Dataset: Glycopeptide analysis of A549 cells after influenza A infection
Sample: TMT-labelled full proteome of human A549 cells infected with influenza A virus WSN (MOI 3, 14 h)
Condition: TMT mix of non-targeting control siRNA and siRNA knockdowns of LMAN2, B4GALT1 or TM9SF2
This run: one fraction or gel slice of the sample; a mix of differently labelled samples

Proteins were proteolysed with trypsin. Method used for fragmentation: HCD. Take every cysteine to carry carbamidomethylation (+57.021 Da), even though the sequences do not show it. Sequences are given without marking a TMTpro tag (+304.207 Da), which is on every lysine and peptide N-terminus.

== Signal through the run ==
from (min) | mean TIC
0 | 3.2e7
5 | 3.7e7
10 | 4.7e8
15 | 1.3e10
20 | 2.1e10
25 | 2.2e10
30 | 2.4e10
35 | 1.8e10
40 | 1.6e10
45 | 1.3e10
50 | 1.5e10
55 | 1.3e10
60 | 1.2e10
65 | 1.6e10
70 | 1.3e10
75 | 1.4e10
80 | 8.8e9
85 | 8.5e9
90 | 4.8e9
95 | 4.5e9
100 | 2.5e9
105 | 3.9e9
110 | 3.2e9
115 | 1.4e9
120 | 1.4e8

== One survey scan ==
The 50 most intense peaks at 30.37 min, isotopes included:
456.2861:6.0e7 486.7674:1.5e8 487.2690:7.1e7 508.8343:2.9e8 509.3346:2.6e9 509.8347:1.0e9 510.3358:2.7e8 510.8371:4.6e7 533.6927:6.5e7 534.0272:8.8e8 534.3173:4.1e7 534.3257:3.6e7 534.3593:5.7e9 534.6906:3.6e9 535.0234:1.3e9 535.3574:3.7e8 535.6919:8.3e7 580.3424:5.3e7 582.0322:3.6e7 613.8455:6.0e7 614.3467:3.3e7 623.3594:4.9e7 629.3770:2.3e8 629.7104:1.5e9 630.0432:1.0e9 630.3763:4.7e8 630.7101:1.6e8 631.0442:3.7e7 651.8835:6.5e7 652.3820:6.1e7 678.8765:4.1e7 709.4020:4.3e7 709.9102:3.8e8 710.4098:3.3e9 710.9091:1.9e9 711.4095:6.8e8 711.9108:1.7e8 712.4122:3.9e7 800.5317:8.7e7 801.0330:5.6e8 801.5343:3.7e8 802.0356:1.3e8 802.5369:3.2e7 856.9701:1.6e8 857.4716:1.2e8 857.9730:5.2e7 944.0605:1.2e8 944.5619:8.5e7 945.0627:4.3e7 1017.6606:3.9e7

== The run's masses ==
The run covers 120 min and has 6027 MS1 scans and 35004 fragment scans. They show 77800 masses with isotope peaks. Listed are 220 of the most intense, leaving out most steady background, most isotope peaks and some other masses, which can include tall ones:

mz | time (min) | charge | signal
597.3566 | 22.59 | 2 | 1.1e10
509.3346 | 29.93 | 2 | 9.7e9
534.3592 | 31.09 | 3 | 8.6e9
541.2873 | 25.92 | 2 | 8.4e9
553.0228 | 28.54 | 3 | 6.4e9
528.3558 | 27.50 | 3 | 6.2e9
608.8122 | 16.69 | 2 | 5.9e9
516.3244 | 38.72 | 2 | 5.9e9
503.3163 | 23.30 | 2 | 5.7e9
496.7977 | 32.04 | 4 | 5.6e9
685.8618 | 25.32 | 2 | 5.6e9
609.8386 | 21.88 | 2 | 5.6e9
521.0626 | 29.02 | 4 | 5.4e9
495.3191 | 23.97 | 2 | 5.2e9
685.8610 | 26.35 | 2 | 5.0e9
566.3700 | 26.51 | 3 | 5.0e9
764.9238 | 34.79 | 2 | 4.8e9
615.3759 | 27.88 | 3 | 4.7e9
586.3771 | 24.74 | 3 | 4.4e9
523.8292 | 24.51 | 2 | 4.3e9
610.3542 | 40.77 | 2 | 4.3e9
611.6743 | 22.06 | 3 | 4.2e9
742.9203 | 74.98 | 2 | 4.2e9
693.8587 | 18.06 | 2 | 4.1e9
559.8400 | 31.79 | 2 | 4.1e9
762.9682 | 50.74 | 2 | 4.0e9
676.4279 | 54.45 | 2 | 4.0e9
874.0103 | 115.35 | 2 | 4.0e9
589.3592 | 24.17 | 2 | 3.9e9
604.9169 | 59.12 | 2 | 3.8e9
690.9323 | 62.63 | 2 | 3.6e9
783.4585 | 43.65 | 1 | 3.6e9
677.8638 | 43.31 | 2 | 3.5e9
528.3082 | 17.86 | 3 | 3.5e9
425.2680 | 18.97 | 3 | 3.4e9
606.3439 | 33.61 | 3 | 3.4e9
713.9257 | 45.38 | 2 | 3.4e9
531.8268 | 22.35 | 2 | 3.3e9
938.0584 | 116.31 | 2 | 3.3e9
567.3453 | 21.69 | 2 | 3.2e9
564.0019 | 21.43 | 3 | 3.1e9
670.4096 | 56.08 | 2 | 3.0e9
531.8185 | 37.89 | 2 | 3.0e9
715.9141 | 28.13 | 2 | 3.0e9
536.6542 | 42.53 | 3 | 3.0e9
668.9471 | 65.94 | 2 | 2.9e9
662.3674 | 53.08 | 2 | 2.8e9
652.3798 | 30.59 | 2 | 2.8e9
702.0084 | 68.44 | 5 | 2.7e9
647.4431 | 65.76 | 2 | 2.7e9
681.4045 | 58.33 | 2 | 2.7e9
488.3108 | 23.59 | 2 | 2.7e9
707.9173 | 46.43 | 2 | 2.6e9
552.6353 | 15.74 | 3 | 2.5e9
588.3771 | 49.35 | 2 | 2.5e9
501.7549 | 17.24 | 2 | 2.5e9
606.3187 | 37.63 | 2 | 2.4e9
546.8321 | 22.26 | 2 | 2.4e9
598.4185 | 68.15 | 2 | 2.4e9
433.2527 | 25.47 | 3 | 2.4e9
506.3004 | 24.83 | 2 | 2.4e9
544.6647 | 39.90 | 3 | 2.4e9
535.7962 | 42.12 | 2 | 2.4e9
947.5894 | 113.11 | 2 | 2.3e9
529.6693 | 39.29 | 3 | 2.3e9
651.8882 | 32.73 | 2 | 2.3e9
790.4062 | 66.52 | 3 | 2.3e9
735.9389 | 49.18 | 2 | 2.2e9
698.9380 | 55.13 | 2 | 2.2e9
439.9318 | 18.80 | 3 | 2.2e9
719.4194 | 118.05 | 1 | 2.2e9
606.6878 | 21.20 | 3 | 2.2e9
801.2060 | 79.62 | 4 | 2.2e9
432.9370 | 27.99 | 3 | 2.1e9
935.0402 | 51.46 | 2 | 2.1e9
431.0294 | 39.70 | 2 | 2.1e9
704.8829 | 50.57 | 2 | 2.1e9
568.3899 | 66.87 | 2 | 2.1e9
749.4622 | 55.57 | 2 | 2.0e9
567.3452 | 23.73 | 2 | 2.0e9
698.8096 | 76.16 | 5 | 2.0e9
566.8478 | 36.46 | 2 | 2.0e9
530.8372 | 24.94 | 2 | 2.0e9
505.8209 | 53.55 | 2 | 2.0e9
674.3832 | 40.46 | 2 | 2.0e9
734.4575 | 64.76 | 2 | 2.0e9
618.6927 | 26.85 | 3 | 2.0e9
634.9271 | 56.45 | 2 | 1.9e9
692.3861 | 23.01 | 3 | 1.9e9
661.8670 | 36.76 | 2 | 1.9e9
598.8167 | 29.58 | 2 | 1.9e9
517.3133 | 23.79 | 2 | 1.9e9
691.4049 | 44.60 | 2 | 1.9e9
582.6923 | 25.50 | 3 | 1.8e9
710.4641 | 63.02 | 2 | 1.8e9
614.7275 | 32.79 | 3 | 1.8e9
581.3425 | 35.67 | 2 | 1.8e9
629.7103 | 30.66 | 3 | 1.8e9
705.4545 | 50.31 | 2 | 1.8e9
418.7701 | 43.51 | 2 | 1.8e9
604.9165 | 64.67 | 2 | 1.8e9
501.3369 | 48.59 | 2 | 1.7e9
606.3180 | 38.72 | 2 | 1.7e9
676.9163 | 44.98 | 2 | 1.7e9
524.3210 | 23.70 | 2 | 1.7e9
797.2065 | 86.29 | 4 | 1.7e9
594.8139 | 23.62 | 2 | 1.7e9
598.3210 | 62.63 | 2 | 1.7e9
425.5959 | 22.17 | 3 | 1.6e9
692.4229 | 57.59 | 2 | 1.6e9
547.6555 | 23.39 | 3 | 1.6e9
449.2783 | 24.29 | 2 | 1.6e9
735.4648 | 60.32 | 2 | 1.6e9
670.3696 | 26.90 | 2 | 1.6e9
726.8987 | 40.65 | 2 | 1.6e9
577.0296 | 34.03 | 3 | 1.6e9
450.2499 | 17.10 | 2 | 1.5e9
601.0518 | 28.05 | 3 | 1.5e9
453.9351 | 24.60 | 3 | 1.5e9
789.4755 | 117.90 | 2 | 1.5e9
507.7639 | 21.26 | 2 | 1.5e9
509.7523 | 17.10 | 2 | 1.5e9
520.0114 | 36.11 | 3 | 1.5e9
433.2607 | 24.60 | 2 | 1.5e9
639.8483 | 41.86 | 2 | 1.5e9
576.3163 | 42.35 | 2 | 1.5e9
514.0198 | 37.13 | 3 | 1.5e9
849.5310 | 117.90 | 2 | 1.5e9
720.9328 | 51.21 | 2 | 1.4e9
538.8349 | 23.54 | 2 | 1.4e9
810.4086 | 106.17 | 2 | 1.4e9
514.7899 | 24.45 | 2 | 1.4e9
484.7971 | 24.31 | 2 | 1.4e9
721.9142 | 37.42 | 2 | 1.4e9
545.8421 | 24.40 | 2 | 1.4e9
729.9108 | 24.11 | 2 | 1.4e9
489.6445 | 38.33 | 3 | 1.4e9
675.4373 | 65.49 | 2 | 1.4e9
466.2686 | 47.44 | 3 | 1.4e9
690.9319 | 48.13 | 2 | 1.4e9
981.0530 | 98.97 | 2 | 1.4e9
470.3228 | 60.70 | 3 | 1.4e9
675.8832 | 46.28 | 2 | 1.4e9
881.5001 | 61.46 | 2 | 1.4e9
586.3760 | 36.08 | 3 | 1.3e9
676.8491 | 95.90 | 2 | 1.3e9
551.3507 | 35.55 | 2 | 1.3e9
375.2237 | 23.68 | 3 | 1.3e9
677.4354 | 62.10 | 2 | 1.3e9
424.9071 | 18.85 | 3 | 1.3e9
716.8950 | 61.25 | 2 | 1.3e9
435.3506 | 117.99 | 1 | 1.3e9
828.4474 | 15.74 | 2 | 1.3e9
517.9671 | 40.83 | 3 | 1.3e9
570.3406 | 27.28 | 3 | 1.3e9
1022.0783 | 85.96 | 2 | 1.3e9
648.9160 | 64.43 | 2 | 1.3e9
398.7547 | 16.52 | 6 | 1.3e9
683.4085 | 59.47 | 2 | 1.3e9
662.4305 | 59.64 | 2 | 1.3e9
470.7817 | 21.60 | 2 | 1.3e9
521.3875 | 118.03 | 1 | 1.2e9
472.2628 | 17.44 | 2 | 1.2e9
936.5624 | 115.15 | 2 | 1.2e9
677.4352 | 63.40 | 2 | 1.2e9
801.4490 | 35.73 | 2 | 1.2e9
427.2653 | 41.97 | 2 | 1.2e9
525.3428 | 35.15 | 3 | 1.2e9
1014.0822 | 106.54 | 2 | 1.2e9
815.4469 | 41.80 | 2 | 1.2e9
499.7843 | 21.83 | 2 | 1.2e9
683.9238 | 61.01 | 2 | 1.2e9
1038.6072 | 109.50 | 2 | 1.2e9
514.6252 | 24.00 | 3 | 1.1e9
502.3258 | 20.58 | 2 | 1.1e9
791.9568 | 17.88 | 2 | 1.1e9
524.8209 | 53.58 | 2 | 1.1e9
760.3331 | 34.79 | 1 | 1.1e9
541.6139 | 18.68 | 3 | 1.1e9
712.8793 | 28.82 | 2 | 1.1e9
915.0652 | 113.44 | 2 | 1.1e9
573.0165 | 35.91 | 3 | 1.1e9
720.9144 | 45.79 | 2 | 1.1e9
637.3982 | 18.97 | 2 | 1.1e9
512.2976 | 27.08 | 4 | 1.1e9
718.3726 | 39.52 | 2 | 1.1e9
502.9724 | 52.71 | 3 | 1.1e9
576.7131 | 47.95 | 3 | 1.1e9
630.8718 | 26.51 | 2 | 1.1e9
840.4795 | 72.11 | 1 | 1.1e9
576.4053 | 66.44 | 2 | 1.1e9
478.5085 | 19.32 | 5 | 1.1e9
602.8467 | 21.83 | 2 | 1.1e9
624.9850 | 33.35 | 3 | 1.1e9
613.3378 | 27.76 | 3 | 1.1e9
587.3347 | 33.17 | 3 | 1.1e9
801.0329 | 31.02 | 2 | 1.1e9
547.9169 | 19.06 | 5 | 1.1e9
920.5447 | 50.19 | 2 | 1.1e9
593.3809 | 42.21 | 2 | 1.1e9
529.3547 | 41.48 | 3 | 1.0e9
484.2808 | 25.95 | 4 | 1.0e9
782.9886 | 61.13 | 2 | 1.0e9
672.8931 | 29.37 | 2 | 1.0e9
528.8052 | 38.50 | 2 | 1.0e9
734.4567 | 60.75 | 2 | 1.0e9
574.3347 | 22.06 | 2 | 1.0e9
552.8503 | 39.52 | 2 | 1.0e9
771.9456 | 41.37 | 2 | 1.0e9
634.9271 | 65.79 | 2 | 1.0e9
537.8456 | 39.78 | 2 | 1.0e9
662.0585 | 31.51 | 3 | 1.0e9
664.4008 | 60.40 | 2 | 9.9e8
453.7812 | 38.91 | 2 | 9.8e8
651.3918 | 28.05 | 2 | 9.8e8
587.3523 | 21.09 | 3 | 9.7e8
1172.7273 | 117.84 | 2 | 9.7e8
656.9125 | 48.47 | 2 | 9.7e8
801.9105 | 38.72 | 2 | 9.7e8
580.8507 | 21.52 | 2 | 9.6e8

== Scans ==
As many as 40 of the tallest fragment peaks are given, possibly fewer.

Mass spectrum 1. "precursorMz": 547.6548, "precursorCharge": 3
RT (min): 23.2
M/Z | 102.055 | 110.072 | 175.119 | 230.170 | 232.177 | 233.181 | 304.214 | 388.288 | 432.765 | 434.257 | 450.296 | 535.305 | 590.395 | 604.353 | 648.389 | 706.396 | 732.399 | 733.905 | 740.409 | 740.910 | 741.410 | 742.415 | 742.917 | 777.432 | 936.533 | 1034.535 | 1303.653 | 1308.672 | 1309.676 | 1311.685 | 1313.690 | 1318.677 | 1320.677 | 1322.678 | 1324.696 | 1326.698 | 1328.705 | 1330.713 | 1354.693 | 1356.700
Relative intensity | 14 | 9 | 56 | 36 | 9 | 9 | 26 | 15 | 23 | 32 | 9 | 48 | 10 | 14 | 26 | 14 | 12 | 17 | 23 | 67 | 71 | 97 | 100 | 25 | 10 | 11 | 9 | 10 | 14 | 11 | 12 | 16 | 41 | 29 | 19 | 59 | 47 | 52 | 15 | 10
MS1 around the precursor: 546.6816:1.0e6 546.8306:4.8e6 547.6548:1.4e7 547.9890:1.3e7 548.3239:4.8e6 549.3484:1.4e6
Plausible peptides: {"ETIEQEKR": "99%"}
Fragment annotation:
175.119 → y1
535.305 → b2
434.257 → b1
304.214 → y2++
648.389 → b3
777.432 → b4
432.765 → y4++
604.353 → y7++
102.055 → Imm-E
1034.535 → b6
590.395 → y2-NH3

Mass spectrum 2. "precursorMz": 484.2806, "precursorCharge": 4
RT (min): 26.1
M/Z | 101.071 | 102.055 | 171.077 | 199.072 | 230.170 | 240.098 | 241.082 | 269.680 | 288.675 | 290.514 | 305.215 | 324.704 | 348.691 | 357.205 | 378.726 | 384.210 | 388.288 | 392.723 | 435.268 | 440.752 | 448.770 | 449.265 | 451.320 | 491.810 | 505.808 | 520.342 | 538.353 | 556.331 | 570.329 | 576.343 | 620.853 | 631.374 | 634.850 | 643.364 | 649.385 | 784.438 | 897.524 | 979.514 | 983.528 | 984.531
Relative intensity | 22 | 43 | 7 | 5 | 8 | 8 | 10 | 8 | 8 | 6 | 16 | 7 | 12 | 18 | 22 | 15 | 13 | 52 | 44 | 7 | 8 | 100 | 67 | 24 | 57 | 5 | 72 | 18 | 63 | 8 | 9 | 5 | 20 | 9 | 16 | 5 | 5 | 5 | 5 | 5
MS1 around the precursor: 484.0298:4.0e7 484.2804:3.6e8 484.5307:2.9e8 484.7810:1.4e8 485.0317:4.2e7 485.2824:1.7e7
Plausible peptides: {"RDHALLEEQSK": "99%"}
Fragment annotation:
449.265 → b5++
538.353 → y2
451.320 → y1
570.329 → b7++
505.808 → b6++
392.723 → b4++
102.055 → Imm-E
101.071 → Imm-Q
634.850 → b8++
357.205 → b3++
649.385 → y3-NH3
305.215 → cleaved tag
384.210 → b4-NH3++
348.691 → b3-NH3++
288.675 → b2++
576.343 → b2
269.680 → y2++
324.704 → y3-H2O++
440.752 → b5-NH3++
520.342 → y2-H2O
784.438 → b4
897.524 → b5

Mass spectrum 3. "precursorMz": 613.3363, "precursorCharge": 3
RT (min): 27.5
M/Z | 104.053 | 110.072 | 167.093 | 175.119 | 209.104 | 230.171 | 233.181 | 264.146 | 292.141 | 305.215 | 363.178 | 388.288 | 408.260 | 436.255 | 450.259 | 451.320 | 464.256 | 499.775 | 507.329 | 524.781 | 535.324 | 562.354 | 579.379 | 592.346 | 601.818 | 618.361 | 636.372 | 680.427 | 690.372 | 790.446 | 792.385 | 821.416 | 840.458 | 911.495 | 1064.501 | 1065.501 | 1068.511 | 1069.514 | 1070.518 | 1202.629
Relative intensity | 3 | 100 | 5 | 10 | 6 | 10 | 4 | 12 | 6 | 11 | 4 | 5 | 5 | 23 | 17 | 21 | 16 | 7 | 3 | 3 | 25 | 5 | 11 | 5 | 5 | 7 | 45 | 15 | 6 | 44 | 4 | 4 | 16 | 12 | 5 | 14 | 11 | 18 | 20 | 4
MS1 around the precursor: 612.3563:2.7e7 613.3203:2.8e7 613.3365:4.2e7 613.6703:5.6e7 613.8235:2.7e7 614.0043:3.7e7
Plausible peptides: {"MVTPGHACTQK": "99%"}
Fragment annotation:
110.072 → Imm-H
636.372 → b3
790.446 → b5
535.324 → b2
436.255 → b1
451.320 → y1
840.458 → y4
464.256 → b6++
680.427 → y3
911.495 → y5
579.379 → y2
305.215 → cleaved tag
618.361 → b3-H2O
499.775 → b7++
209.104 → internal HA
292.141 → internal PGH
601.818 → y8++
408.260 → a1
562.354 → y2-NH3
363.178 → internal PGHA
1202.629 → y8
104.053 → Imm-M
507.329 → a2
524.781 → y6++

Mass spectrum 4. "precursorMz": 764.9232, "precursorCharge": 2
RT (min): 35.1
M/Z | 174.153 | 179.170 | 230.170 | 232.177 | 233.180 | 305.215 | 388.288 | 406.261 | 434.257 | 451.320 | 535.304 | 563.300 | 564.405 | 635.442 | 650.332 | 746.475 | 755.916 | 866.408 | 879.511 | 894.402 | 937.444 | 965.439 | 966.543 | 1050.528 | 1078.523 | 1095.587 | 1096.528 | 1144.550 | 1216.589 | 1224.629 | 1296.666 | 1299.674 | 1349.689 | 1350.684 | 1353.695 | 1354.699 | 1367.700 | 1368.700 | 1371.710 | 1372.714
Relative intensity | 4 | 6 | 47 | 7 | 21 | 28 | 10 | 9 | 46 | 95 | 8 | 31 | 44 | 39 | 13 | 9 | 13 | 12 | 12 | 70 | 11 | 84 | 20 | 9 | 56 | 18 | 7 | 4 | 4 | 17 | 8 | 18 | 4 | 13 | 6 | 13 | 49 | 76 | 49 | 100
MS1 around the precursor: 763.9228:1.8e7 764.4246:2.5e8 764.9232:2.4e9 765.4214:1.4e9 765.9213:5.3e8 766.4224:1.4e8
Plausible peptides: {"EESDEALK": "65%", "EESDEAIK": "35%"}
Fragment annotation (best match):
451.320 → y1
965.439 → b6
894.402 → b5
1078.523 → b7
434.257 → b1
564.405 → y2
635.442 → y3
563.300 → b2
305.215 → cleaved tag
966.543 → y6
1095.587 → y7
755.916 → p-H2O++
650.332 → b3
866.408 → a5
879.511 → y5
937.444 → a6
1050.528 → a7
406.261 → a1
746.475 → y4-H2O
535.304 → a2

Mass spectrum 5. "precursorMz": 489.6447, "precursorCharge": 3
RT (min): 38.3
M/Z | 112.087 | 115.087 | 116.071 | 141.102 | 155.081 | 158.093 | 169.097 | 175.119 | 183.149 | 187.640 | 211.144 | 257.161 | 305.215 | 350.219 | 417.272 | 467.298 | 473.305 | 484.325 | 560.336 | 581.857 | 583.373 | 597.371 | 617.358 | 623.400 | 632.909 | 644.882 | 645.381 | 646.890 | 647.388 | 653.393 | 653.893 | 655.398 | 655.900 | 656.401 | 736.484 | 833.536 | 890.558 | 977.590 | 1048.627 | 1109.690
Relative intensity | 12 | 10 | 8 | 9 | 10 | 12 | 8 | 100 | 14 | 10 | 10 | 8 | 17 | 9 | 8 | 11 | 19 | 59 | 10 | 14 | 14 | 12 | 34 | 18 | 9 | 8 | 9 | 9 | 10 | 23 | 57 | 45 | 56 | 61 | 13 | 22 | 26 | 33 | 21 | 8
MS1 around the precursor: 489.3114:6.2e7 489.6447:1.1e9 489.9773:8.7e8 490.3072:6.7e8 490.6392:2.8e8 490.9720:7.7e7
Plausible peptides: {"PASGPIRPIVR": "99%"}
Fragment annotation:
175.119 → y1
484.325 → y4
617.358 → b4
977.590 → y9-NH3
890.558 → y8-NH3
833.536 → y7-NH3
1048.627 → y10-NH3
473.305 → b2
623.400 → y5-NH3
305.215 → cleaved tag
183.149 → internal PI-CO
736.484 → y6-NH3
597.371 → b9++
112.087 → Imm-R-NH3
158.093 → y1-NH3
467.298 → y4-NH3
560.336 → b3
211.144 → internal PI
155.081 → internal GP
417.272 → y7-NH3++
257.161 → y2-NH3

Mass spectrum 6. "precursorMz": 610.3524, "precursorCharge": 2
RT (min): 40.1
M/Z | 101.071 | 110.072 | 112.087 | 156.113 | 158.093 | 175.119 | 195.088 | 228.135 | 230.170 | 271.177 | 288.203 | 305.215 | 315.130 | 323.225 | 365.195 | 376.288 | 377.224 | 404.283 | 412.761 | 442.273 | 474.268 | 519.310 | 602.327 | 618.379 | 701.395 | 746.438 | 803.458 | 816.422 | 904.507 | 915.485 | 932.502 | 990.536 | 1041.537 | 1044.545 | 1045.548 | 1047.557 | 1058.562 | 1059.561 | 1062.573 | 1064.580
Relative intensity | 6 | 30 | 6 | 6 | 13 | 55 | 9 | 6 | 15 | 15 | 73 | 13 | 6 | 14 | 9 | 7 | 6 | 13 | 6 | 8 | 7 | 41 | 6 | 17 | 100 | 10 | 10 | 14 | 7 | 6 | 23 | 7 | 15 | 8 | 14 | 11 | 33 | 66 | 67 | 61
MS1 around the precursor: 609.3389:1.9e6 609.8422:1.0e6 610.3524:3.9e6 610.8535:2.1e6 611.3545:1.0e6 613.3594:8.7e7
Plausible peptides: {"VDVQGEIR": "99%"}
Fragment annotation:
701.395 → y6
288.203 → y2
175.119 → y1
519.310 → b2
932.502 → b6
618.379 → b3
271.177 → y2-NH3
816.422 → y7
404.283 → b1
305.215 → cleaved tag
158.093 → y1-NH3
803.458 → b5
746.438 → b4
376.288 → a1
904.507 → a6
474.268 → y4
228.135 → internal VQ
315.130 → internal QGE
602.327 → y5
112.087 → Imm-R-NH3
101.071 → Imm-Q

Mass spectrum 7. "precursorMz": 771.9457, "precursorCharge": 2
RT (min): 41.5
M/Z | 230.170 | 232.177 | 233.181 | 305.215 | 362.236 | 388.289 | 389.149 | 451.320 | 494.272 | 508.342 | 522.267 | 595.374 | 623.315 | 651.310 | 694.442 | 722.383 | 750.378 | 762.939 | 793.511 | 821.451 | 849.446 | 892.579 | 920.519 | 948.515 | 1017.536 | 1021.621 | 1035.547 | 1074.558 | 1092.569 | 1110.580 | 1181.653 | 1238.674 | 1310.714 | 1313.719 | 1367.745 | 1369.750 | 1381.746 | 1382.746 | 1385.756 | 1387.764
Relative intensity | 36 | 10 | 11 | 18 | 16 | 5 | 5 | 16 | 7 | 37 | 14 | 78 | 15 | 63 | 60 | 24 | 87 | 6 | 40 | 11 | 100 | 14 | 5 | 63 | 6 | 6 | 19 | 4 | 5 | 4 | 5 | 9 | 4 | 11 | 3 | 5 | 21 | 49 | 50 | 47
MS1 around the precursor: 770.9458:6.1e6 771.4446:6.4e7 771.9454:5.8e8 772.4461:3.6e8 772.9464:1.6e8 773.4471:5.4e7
Plausible peptides: {"GCEVVVSGK": "99%"}
Fragment annotation:
849.446 → b5
750.378 → b4
595.374 → y3
651.310 → b3
948.515 → b6
694.442 → y4
793.511 → y5
508.342 → y2
722.383 → a4
1035.547 → b7
305.215 → cleaved tag
451.320 → y1
362.236 → b1
623.315 → a3
892.579 → y6
522.267 → b2
821.451 → a5
494.272 → a2
762.939 → p-H2O++
1021.621 → y7
1017.536 → b7-H2O
920.519 → a6
1181.653 → y8
389.149 → internal CEV
1092.569 → b8
1074.558 → b8-H2O

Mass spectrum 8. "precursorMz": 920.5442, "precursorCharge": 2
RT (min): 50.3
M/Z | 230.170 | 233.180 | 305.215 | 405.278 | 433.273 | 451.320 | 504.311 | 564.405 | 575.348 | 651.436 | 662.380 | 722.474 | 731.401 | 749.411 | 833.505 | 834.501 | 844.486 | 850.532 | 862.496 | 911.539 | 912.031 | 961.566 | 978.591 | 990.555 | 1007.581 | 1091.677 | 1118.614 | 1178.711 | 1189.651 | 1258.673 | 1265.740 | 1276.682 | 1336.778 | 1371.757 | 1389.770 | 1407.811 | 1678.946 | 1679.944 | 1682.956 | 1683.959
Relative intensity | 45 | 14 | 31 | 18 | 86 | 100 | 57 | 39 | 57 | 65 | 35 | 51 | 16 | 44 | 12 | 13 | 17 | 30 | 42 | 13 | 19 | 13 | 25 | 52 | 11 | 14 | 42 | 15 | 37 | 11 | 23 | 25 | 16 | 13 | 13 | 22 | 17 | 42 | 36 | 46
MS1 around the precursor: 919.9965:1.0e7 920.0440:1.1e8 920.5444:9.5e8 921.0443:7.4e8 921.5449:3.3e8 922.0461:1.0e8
Plausible peptides: {"QAASSLQQASLK": "99%"}
Fragment annotation:
451.320 → y1
433.273 → b1
651.436 → y3
575.348 → b3
504.311 → b2
990.555 → b7
722.474 → y4
749.411 → b5
1118.614 → b8
862.496 → b6
564.405 → y2
1189.651 → b9
662.380 → b4
305.215 → cleaved tag
850.532 → y5
1276.682 → b10
978.591 → y6
1265.740 → y9
1407.811 → y11
912.031 → p-NH3++
405.278 → a1
844.486 → b6-H2O
731.401 → b5-H2O
1336.778 → y10
1178.711 → y8
1091.677 → y7
1371.757 → b11-H2O
911.539 → p-H2O++
961.566 → y6-NH3
834.501 → a6
1389.770 → b11
833.505 → y5-NH3
1258.673 → b10-H2O

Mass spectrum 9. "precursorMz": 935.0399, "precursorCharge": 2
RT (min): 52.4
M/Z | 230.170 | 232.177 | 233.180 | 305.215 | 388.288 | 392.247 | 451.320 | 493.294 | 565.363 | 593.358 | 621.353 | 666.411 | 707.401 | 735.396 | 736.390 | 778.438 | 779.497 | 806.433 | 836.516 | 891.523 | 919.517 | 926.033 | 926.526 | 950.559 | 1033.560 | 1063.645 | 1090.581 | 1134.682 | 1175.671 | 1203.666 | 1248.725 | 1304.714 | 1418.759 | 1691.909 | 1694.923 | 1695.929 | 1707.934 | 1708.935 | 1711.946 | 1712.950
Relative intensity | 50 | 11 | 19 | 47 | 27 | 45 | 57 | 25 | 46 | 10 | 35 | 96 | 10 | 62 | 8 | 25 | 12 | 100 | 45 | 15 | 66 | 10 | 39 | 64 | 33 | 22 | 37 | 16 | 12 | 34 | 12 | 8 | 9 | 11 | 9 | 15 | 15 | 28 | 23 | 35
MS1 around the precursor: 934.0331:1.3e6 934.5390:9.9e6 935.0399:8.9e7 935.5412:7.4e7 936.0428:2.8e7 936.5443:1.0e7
Plausible peptides: {"STQNAINGITNK": "75%", "STQNAINGLTNK": "25%"}
Fragment annotation (best match):
806.433 → b5
666.411 → y3
919.517 → b6
950.559 → y6
735.396 → b4
451.320 → y1
305.215 → cleaved tag
565.363 → y2
836.516 → y5
392.247 → b1
926.526 → p-NH3++
1090.581 → b8
621.353 → b3
1203.666 → b9
1033.560 → b7
493.294 → b2
778.438 → a5
1063.645 → y7
1134.682 → y8
891.523 → a6
1248.725 → y9
1175.671 → a9
779.497 → y4
593.358 → a3
926.033 → p-H2O++
707.401 → a4
1418.759 → b11
1304.714 → b10

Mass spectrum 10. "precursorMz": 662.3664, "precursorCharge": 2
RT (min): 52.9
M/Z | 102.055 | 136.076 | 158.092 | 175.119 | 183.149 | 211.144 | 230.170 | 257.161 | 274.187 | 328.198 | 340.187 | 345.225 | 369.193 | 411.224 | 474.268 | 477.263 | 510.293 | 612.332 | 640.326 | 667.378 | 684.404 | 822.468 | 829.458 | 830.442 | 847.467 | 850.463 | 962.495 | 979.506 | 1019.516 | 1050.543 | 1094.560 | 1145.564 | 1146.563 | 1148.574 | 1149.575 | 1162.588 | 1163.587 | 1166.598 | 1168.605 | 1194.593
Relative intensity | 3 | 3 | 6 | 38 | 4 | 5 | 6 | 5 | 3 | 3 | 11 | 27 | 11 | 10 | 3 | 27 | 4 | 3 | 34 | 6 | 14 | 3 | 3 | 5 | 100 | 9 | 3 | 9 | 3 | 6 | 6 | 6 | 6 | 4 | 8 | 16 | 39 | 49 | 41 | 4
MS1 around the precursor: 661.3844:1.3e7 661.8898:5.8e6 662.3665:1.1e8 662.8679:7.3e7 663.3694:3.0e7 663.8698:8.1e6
Plausible peptides: {"GDYPLEAVR": "99%"}
Fragment annotation:
847.467 → y7
175.119 → y1
640.326 → b3
345.225 → y3
477.263 → b2
684.404 → y6
340.187 → internal PLE
411.224 → internal PLEA
979.506 → b6
850.463 → b5
1050.543 → b7
158.092 → y1-NH3
667.378 → y6-NH3
830.442 → y7-NH3
257.161 → y2-NH3
211.144 → internal PL
183.149 → internal PL-CO
510.293 → internal PLEAV
612.332 → a3
328.198 → y3-NH3
474.268 → y4
274.187 → y2
102.055 → Imm-E
829.458 → y7-H2O
962.495 → y8
136.076 → Imm-Y
822.468 → a5

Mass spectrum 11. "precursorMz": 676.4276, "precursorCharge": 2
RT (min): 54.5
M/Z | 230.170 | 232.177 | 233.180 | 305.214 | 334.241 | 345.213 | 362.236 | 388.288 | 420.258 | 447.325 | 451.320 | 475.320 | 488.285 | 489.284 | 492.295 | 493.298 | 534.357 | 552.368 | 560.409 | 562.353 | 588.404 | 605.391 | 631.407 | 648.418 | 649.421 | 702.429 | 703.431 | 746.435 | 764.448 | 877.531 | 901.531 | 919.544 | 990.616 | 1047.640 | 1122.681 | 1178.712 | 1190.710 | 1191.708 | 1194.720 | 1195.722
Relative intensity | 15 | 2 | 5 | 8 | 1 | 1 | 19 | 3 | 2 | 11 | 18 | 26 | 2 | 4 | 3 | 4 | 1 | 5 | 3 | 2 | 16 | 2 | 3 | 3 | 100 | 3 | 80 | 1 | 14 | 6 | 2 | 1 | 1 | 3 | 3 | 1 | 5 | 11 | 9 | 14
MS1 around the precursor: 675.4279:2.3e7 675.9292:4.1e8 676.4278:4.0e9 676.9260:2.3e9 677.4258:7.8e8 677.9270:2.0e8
Plausible peptides: {"GIIDPTK": "99%"}
Fragment annotation:
649.421 → y3
703.431 → b4
475.320 → b2
362.236 → b1
451.320 → y1
588.404 → b3
764.448 → y4
447.325 → a2
305.214 → cleaved tag
877.531 → y5
552.368 → y2
631.407 → y3-H2O
560.409 → a3
901.531 → b6
990.616 → y6
334.241 → a1
746.435 → y4-H2O
534.357 → y2-H2O

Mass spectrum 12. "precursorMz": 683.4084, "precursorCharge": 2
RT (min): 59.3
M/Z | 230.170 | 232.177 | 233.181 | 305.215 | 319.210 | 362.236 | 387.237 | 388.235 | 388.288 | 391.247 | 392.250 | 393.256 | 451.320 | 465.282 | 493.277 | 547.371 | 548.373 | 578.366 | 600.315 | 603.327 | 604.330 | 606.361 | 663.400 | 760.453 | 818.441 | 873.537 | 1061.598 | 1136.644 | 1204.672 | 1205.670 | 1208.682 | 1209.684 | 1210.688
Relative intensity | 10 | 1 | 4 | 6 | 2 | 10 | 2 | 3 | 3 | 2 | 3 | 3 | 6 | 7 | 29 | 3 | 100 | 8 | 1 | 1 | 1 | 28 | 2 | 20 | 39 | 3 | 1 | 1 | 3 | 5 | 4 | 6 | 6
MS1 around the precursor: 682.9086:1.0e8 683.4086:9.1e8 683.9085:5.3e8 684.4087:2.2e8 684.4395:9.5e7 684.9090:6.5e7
Plausible peptides: {"GMLPDPK": "99%"}
Fragment annotation:
548.373 → y2
818.441 → b5
493.277 → b2
606.361 → b3
760.453 → y4
362.236 → b1
578.366 → a3
465.282 → a2
305.215 → cleaved tag
451.320 → y1
873.537 → y5
663.400 → y3

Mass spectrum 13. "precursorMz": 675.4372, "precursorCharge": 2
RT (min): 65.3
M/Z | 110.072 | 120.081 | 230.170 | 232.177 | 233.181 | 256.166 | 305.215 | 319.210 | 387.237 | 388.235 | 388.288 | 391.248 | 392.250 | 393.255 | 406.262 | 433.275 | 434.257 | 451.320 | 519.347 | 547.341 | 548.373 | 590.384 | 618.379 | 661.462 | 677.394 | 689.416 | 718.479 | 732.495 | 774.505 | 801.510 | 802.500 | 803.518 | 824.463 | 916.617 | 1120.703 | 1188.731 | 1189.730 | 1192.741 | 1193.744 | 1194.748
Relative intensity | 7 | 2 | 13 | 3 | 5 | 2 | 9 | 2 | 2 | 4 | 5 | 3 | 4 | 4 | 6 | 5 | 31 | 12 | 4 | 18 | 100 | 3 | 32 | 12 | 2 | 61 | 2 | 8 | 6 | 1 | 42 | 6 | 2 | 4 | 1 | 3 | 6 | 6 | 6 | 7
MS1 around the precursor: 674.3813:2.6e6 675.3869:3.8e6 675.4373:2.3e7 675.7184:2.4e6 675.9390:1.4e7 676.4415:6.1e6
Plausible peptides: {"ELAALPK": "99%"}
Fragment annotation:
548.373 → y2
689.416 → b4
802.500 → b5
618.379 → b3
434.257 → b1
547.341 → b2
661.462 → y3
451.320 → y1
305.215 → cleaved tag
732.495 → y4
774.505 → a5
406.262 → a1
916.617 → y6
519.347 → a2
590.384 → a3
256.166 → internal LAA

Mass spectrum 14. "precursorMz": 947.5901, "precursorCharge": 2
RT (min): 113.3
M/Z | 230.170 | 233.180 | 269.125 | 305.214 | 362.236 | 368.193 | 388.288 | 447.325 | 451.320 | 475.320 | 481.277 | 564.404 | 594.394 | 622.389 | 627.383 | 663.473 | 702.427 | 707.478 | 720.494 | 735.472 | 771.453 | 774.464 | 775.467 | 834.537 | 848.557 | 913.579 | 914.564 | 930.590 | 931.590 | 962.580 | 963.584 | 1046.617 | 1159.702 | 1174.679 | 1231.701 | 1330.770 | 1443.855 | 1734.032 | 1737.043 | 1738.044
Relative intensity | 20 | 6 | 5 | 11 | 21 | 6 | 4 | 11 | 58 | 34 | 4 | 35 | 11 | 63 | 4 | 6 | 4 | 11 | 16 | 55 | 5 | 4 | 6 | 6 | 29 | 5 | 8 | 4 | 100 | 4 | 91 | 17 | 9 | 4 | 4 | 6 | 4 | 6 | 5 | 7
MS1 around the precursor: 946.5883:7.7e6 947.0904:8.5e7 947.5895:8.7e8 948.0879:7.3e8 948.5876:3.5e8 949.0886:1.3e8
Plausible peptides: {"GLFIIDPNGVIK": "99%"}
Fragment annotation:
931.590 → y6
963.584 → b6
622.389 → b3
451.320 → y1
735.472 → b4
564.404 → y2
475.320 → b2
848.557 → b5
362.236 → b1
1046.617 → y7
720.494 → y4
594.394 → a3
707.478 → a4
305.214 → cleaved tag
447.325 → a2
1159.702 → y8
914.564 → y6-NH3
663.473 → y3
368.193 → internal PNGV
1330.770 → b10
834.537 → y5
269.125 → internal PNG
1231.701 → b9
1443.855 → b11
1174.679 → b8
481.277 → internal PNGVI

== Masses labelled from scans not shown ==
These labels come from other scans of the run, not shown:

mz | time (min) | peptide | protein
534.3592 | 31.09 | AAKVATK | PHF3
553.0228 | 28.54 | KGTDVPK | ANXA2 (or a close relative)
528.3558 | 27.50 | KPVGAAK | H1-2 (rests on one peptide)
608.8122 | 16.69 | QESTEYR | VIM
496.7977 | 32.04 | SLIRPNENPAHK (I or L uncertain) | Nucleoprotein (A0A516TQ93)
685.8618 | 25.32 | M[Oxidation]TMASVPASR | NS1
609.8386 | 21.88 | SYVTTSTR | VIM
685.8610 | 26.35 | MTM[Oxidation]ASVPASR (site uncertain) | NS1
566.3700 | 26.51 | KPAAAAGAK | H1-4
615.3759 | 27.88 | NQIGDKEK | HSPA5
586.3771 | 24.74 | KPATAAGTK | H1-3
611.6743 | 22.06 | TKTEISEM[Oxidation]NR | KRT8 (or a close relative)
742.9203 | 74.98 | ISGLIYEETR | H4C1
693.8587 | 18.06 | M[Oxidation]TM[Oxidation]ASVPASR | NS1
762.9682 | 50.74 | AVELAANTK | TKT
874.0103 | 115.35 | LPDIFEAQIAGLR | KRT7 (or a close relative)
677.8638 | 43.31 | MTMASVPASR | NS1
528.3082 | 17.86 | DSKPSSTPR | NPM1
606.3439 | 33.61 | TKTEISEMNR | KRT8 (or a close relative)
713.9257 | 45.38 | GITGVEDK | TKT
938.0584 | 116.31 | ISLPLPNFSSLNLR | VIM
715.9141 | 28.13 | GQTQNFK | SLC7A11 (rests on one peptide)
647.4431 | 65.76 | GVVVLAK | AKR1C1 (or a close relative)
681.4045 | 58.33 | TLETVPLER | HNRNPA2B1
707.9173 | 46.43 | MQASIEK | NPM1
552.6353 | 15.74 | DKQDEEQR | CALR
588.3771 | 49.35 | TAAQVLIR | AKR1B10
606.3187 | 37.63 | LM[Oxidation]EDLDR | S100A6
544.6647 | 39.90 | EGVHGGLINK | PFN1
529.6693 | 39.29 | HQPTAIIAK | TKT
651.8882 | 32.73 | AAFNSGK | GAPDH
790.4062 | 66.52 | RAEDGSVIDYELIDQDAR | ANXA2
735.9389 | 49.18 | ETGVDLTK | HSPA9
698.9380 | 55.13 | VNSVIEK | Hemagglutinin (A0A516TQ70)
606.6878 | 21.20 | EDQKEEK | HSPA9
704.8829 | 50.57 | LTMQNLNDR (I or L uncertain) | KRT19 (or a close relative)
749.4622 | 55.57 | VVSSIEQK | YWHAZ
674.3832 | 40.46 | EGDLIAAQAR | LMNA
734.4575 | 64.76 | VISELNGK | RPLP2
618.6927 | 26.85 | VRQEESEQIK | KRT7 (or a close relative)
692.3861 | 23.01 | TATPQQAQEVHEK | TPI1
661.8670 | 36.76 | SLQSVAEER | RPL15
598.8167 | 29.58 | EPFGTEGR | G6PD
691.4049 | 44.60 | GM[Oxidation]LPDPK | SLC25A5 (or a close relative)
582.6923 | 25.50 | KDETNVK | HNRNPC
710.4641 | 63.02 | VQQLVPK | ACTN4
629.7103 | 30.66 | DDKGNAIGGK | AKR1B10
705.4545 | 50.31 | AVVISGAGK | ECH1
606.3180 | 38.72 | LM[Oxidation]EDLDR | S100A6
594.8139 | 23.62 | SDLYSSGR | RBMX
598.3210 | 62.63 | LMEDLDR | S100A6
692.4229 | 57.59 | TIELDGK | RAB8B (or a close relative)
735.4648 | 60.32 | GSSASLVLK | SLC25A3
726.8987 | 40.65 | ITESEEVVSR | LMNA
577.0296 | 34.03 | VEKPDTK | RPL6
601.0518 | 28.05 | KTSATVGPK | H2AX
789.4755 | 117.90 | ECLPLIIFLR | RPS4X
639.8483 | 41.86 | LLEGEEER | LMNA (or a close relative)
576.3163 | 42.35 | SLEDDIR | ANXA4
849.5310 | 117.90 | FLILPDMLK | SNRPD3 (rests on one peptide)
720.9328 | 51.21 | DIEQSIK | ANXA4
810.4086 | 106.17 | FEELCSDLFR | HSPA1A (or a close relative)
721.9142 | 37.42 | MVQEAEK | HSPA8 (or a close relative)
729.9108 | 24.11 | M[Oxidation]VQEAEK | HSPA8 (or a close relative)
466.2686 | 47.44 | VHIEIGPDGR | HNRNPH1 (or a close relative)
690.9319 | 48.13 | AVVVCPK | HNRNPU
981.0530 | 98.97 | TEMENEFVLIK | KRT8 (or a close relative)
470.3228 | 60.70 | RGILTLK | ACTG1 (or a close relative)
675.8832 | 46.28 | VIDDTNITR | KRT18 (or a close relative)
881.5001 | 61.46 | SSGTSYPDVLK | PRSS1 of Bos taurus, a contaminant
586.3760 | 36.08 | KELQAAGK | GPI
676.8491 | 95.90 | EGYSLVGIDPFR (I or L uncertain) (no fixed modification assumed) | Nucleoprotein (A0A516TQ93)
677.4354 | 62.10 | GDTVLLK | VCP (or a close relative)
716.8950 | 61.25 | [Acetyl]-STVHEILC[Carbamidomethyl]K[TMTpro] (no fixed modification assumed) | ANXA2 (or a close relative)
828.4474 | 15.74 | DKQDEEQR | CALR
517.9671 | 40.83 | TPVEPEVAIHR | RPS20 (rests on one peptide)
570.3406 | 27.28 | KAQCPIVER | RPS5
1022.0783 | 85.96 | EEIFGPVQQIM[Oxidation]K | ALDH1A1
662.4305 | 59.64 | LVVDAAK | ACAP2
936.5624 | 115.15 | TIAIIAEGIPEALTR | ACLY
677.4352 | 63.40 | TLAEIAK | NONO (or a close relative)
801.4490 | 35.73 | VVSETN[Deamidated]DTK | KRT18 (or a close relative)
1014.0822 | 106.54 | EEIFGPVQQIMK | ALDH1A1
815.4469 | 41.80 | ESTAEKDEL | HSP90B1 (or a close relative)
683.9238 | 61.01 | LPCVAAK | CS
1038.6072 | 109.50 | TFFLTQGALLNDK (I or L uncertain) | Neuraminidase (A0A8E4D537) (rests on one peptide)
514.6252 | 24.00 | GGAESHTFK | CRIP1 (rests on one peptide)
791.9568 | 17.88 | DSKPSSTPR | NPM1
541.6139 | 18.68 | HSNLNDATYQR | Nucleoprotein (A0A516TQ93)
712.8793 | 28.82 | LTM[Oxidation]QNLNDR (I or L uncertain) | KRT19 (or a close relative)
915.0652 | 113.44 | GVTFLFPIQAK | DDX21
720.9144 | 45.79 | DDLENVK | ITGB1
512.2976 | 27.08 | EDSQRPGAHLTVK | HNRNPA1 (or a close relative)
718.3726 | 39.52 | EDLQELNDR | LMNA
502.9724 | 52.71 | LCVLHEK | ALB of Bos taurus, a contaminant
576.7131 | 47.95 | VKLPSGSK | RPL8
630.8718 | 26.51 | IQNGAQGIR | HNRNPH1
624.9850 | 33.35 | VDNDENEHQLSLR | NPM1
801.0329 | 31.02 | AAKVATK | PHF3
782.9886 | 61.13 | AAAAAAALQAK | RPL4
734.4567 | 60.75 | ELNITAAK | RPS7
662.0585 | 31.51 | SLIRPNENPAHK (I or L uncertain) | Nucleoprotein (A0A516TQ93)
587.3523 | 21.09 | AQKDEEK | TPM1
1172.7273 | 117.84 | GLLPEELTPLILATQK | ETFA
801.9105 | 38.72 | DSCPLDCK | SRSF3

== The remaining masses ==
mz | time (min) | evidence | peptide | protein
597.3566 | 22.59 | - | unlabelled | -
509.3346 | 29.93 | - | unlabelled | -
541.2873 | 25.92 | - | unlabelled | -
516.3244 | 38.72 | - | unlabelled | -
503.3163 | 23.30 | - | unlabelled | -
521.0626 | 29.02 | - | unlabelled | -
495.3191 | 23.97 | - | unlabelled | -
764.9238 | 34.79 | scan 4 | EESDEALK (I or L uncertain) | NS1
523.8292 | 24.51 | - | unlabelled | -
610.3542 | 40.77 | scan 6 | VDVQGEIR | AP4M1
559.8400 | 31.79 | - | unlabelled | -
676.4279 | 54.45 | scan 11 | GIIDPTK | HSPD1
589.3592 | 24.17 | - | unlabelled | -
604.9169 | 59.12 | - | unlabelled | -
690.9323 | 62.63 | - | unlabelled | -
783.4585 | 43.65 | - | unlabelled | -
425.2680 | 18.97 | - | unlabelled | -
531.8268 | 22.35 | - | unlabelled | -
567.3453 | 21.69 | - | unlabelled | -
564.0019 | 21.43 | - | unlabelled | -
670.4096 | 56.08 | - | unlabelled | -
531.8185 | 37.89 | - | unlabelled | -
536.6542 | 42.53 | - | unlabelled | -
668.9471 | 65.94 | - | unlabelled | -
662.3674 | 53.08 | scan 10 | GDYPLEAVR | PKM
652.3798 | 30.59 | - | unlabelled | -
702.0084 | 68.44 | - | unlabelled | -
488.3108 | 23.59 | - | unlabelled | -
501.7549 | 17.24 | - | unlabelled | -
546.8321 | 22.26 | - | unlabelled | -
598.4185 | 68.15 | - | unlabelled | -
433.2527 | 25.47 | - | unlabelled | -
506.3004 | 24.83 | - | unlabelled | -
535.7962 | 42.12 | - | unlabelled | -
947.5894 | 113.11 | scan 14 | GLFIIDPNGVIK | PRDX3
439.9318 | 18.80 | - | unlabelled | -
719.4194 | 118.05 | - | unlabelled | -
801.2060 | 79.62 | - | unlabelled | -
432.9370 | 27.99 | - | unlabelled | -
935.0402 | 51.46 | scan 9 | STQNAINGITNK (I or L uncertain) | Hemagglutinin (A0A516TQ70)
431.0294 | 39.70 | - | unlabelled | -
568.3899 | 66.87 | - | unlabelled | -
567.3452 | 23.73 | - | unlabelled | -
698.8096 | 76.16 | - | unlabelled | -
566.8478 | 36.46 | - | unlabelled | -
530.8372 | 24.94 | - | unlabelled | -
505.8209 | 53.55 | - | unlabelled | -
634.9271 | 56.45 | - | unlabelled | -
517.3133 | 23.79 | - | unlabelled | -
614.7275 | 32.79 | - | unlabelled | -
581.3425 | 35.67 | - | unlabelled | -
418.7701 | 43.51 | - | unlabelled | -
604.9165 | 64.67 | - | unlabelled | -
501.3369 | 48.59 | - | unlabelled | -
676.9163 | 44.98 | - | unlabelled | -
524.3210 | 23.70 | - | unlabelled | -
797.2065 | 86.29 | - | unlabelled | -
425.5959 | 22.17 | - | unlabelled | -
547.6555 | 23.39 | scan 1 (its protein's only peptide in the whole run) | ETIEQEKR | TMSB10 (rests on one peptide)
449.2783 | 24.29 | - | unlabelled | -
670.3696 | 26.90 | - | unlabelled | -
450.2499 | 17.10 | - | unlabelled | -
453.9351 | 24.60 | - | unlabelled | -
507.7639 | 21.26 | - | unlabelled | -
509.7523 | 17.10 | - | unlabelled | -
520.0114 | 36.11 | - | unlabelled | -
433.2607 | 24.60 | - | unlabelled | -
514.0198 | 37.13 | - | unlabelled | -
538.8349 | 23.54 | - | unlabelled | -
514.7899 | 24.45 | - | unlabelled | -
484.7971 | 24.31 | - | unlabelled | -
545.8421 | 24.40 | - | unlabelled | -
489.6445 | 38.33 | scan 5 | PASGPIRPIVR | RPL13
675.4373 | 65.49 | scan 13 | ELAALPK | LRRC59
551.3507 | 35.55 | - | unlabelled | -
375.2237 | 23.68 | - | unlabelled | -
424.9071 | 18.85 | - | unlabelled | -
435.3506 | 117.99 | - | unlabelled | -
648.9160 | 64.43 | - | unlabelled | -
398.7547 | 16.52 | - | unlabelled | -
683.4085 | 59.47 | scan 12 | GMLPDPK | SLC25A5 (or a close relative)
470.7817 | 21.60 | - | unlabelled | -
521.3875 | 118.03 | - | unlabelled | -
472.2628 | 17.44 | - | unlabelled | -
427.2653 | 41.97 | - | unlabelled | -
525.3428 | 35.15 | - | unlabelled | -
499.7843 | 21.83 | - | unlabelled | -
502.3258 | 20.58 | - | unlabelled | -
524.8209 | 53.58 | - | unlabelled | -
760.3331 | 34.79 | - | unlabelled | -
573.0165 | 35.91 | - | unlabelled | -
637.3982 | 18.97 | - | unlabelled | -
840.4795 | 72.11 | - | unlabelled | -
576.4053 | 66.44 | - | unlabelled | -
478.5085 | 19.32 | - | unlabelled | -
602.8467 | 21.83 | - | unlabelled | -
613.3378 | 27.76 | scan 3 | MVTPGHACTQK | ALDOA
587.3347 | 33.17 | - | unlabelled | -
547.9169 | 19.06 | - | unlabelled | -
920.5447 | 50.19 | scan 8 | QAASSLQQASLK | HSPA9
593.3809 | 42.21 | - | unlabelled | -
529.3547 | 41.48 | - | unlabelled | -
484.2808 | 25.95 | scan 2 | RDHALLEEQSK | ACTN4
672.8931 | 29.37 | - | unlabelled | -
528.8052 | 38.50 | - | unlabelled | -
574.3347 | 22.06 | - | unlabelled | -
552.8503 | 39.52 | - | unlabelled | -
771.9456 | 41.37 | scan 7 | GCEVVVSGK | RPS3
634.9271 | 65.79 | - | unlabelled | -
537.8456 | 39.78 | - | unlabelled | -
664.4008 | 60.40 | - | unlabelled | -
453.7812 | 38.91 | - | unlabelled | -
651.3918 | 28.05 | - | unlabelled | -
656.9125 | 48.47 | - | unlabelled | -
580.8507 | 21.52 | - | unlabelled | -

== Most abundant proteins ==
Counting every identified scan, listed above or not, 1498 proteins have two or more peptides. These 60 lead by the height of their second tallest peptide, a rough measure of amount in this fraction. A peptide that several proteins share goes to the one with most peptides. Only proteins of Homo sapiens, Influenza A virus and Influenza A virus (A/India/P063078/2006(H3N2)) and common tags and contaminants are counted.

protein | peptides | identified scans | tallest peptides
Vimentin (VIM, P08670) | 12 | 21 | 5.9e9 5.6e9 3.3e9
Histone H1.4 (H1-4, P10412) | 5 | 20 | 5.5e9 5.0e9 6.7e7
Non-structural protein 1 (NS1, A0A516TQ85, Influenza A virus) | 11 | 54 | 5.6e9 4.8e9 1.3e7
Keratin, type II cytoskeletal 8 (KRT8, P05787) | 13 | 83 | 9.5e9 4.2e9 1.9e9
60 kDa heat shock protein, mitochondrial (HSPD1, P10809) | 11 | 35 | 8.2e9 4.0e9 1.1e9
Transketolase (TKT, P29401) | 8 | 25 | 4.0e9 3.4e9 2.3e9
Nucleophosmin (NPM1, P06748) | 7 | 33 | 3.5e9 2.6e9 1.1e9
Annexin A2 (ANXA2, P07355) | 15 | 44 | 6.4e9 2.3e9 1.3e9
Pyruvate kinase PKM (PKM, P14618) | 8 | 16 | 2.8e9 2.3e9 8.2e7
Stress-70 protein, mitochondrial (HSPA9, P38646) | 6 | 15 | 2.2e9 2.2e9 1.1e9
Hemagglutinin (HA, A0A516TQ70, Influenza A virus) | 14 | 49 | 2.2e9 2.1e9 2.1e8
Keratin, type II cytoskeletal 7 (KRT7, P08729) | 10 | 22 | 4.0e9 2.0e9 2.0e9
Aldo-keto reductase family 1 member B10 (AKR1B10, O60218) | 10 | 24 | 2.5e9 1.8e9 4.0e8
Prelamin-A/C (LMNA, P02545) | 8 | 20 | 2.0e9 1.6e9 1.5e9
Actin, cytoplasmic 2 (ACTG1, P63261) | 15 | 41 | 2.6e9 1.4e9 8.2e8
Annexin A4 (ANXA4, P09525) | 5 | 16 | 1.5e9 1.4e9 4.2e7
Nucleoprotein (NP, A0A516TQ93, Influenza A virus) | 31 | 127 | 5.6e9 1.3e9 1.1e9
Aldehyde dehydrogenase 1A1 (ALDH1A1, P00352) | 9 | 77 | 1.3e9 1.3e9 4.8e8
Keratin, type I cytoskeletal 18 (KRT18, P05783) | 18 | 29 | 1.4e9 1.2e9 4.4e8
Heterogeneous nuclear ribonucleoprotein H (HNRNPH1, P31943) | 6 | 12 | 1.4e9 1.1e9 1.1e7
Alpha-actinin-4 (ACTN4, O43707) | 9 | 19 | 1.8e9 1.0e9 2.5e8
Aldo-keto reductase family 1 member C1 (AKR1C1, Q04828) (or a close relative) | 9 | 14 | 2.7e9 1.0e9 1.8e8
Small ribosomal subunit protein uS3 (RPS3, P23396) | 4 | 10 | 1.0e9 9.0e8 4.8e8
Large ribosomal subunit protein uL2 (RPL8, P62917) | 3 | 9 | 1.1e9 9.0e8 3.6e6
Integrin beta-1 (ITGB1, P05556) | 2 | 2 | 1.1e9 8.9e8
RNA-binding motif protein, X chromosome (RBMX, P38159) | 5 | 7 | 1.7e9 8.7e8 5.6e8
Keratin, type I cytoskeletal 19 (KRT19, P08727) | 5 | 16 | 2.1e9 8.5e8 8.2e7
Heterogeneous nuclear ribonucleoprotein U (HNRNPU, Q00839) | 7 | 28 | 1.4e9 8.4e8 7.0e8
Clathrin heavy chain 1 (CLTC, Q00610) | 8 | 19 | 8.9e8 8.2e8 4.5e8
Ras-related protein Rab-10 (RAB10, P61026) | 5 | 15 | 8.4e8 8.0e8 2.3e8
Heterogeneous nuclear ribonucleoproteins C1/C2 (HNRNPC, P07910) | 5 | 13 | 1.8e9 8.0e8 5.7e7
Plectin (PLEC, Q15149) | 41 | 85 | 8.2e8 7.6e8 6.2e8
Serine protease 1 (PRSS1, P00760, Bos taurus), a common contaminant | 11 | 36 | 1.4e9 7.5e8 4.3e8
Aspartate aminotransferase, mitochondrial (GOT2, P00505) | 5 | 16 | 9.3e8 7.1e8 2.8e8
Heat shock 70 kDa protein 1A (HSPA1A, P0DMV8) | 9 | 22 | 1.4e9 7.0e8 1.2e8
Large ribosomal subunit protein eL28 (RPL28, P46779) | 2 | 5 | 1.5e9 6.9e8
Alpha-enolase (ENO1, P06733) | 4 | 10 | 6.8e8 6.7e8 2.1e7
Protein disulfide-isomerase A4 (PDIA4, P13667) | 8 | 12 | 8.9e8 6.3e8 5.2e8
Solute carrier family 25 member 3 (SLC25A3, Q00325) | 3 | 9 | 1.6e9 6.2e8 2.0e7
Filamin-A (FLNA, P21333) | 18 | 34 | 9.1e8 5.9e8 3.7e8
Protein S100-A6 (S100A6, P06703) | 3 | 20 | 2.4e9 5.9e8 5.6e6
Glyceraldehyde-3-phosphate dehydrogenase (GAPDH, P04406) | 6 | 23 | 2.3e9 5.6e8 1.6e7
MICOS complex subunit MIC60 (IMMT, Q16891) | 7 | 18 | 8.3e8 5.6e8 3.0e8
Stress-induced-phosphoprotein 1 (STIP1, P31948) | 7 | 12 | 9.1e8 5.4e8 2.3e8
Histone H4 (H4C1, P62805) | 6 | 48 | 4.2e9 5.3e8 3.9e8
Non-POU domain-containing octamer-binding protein (NONO, Q15233) | 8 | 25 | 1.2e9 5.2e8 3.6e8
Histone H1.3 (H1-3, P16402) | 2 | 8 | 4.4e9 5.2e8
Nucleolar and coiled-body phosphoprotein 1 (NOLC1, Q14978) | 5 | 8 | 5.0e8 4.9e8 5.4e7
DNA repair nuclease/redox regulator APEX1 (APEX1, P27695) | 3 | 4 | 7.0e8 4.9e8 6.7e6
Neuroblast differentiation-associated protein AHNAK (AHNAK, Q09666) | 26 | 46 | 6.0e8 4.8e8 4.4e8
Protein disulfide-isomerase A6 (PDIA6, Q15084) | 7 | 9 | 6.3e8 4.8e8 7.9e7
B-cell receptor-associated protein 31 (BCAP31, P51572) | 2 | 9 | 5.0e8 4.8e8
Aspartyl/asparaginyl beta-hydroxylase (ASPH, Q12797) | 4 | 6 | 8.4e8 4.8e8 1.2e7
Large ribosomal subunit protein eL6 (RPL6, Q02878) | 7 | 18 | 1.6e9 4.0e8 3.4e8
Ribosome-binding protein 1 (RRBP1, Q9P2E9) | 8 | 12 | 6.9e8 4.0e8 3.7e8
Interleukin enhancer-binding factor 3 (ILF3, Q12906) | 6 | 18 | 5.4e8 3.7e8 1.7e8
Malate dehydrogenase, cytoplasmic (MDH1, P40925) | 4 | 14 | 4.7e8 3.6e8 2.6e8
Aldehyde dehydrogenase family 3 member A2 (ALDH3A2, P51648) | 5 | 9 | 4.4e8 3.6e8 3.3e8
DNA-dependent protein kinase catalytic subunit (PRKDC, P78527) | 32 | 87 | 7.6e8 3.5e8 3.2e8
RNA-binding protein Raly (RALY, Q9UKM9) | 2 | 2 | 5.7e8 3.5e8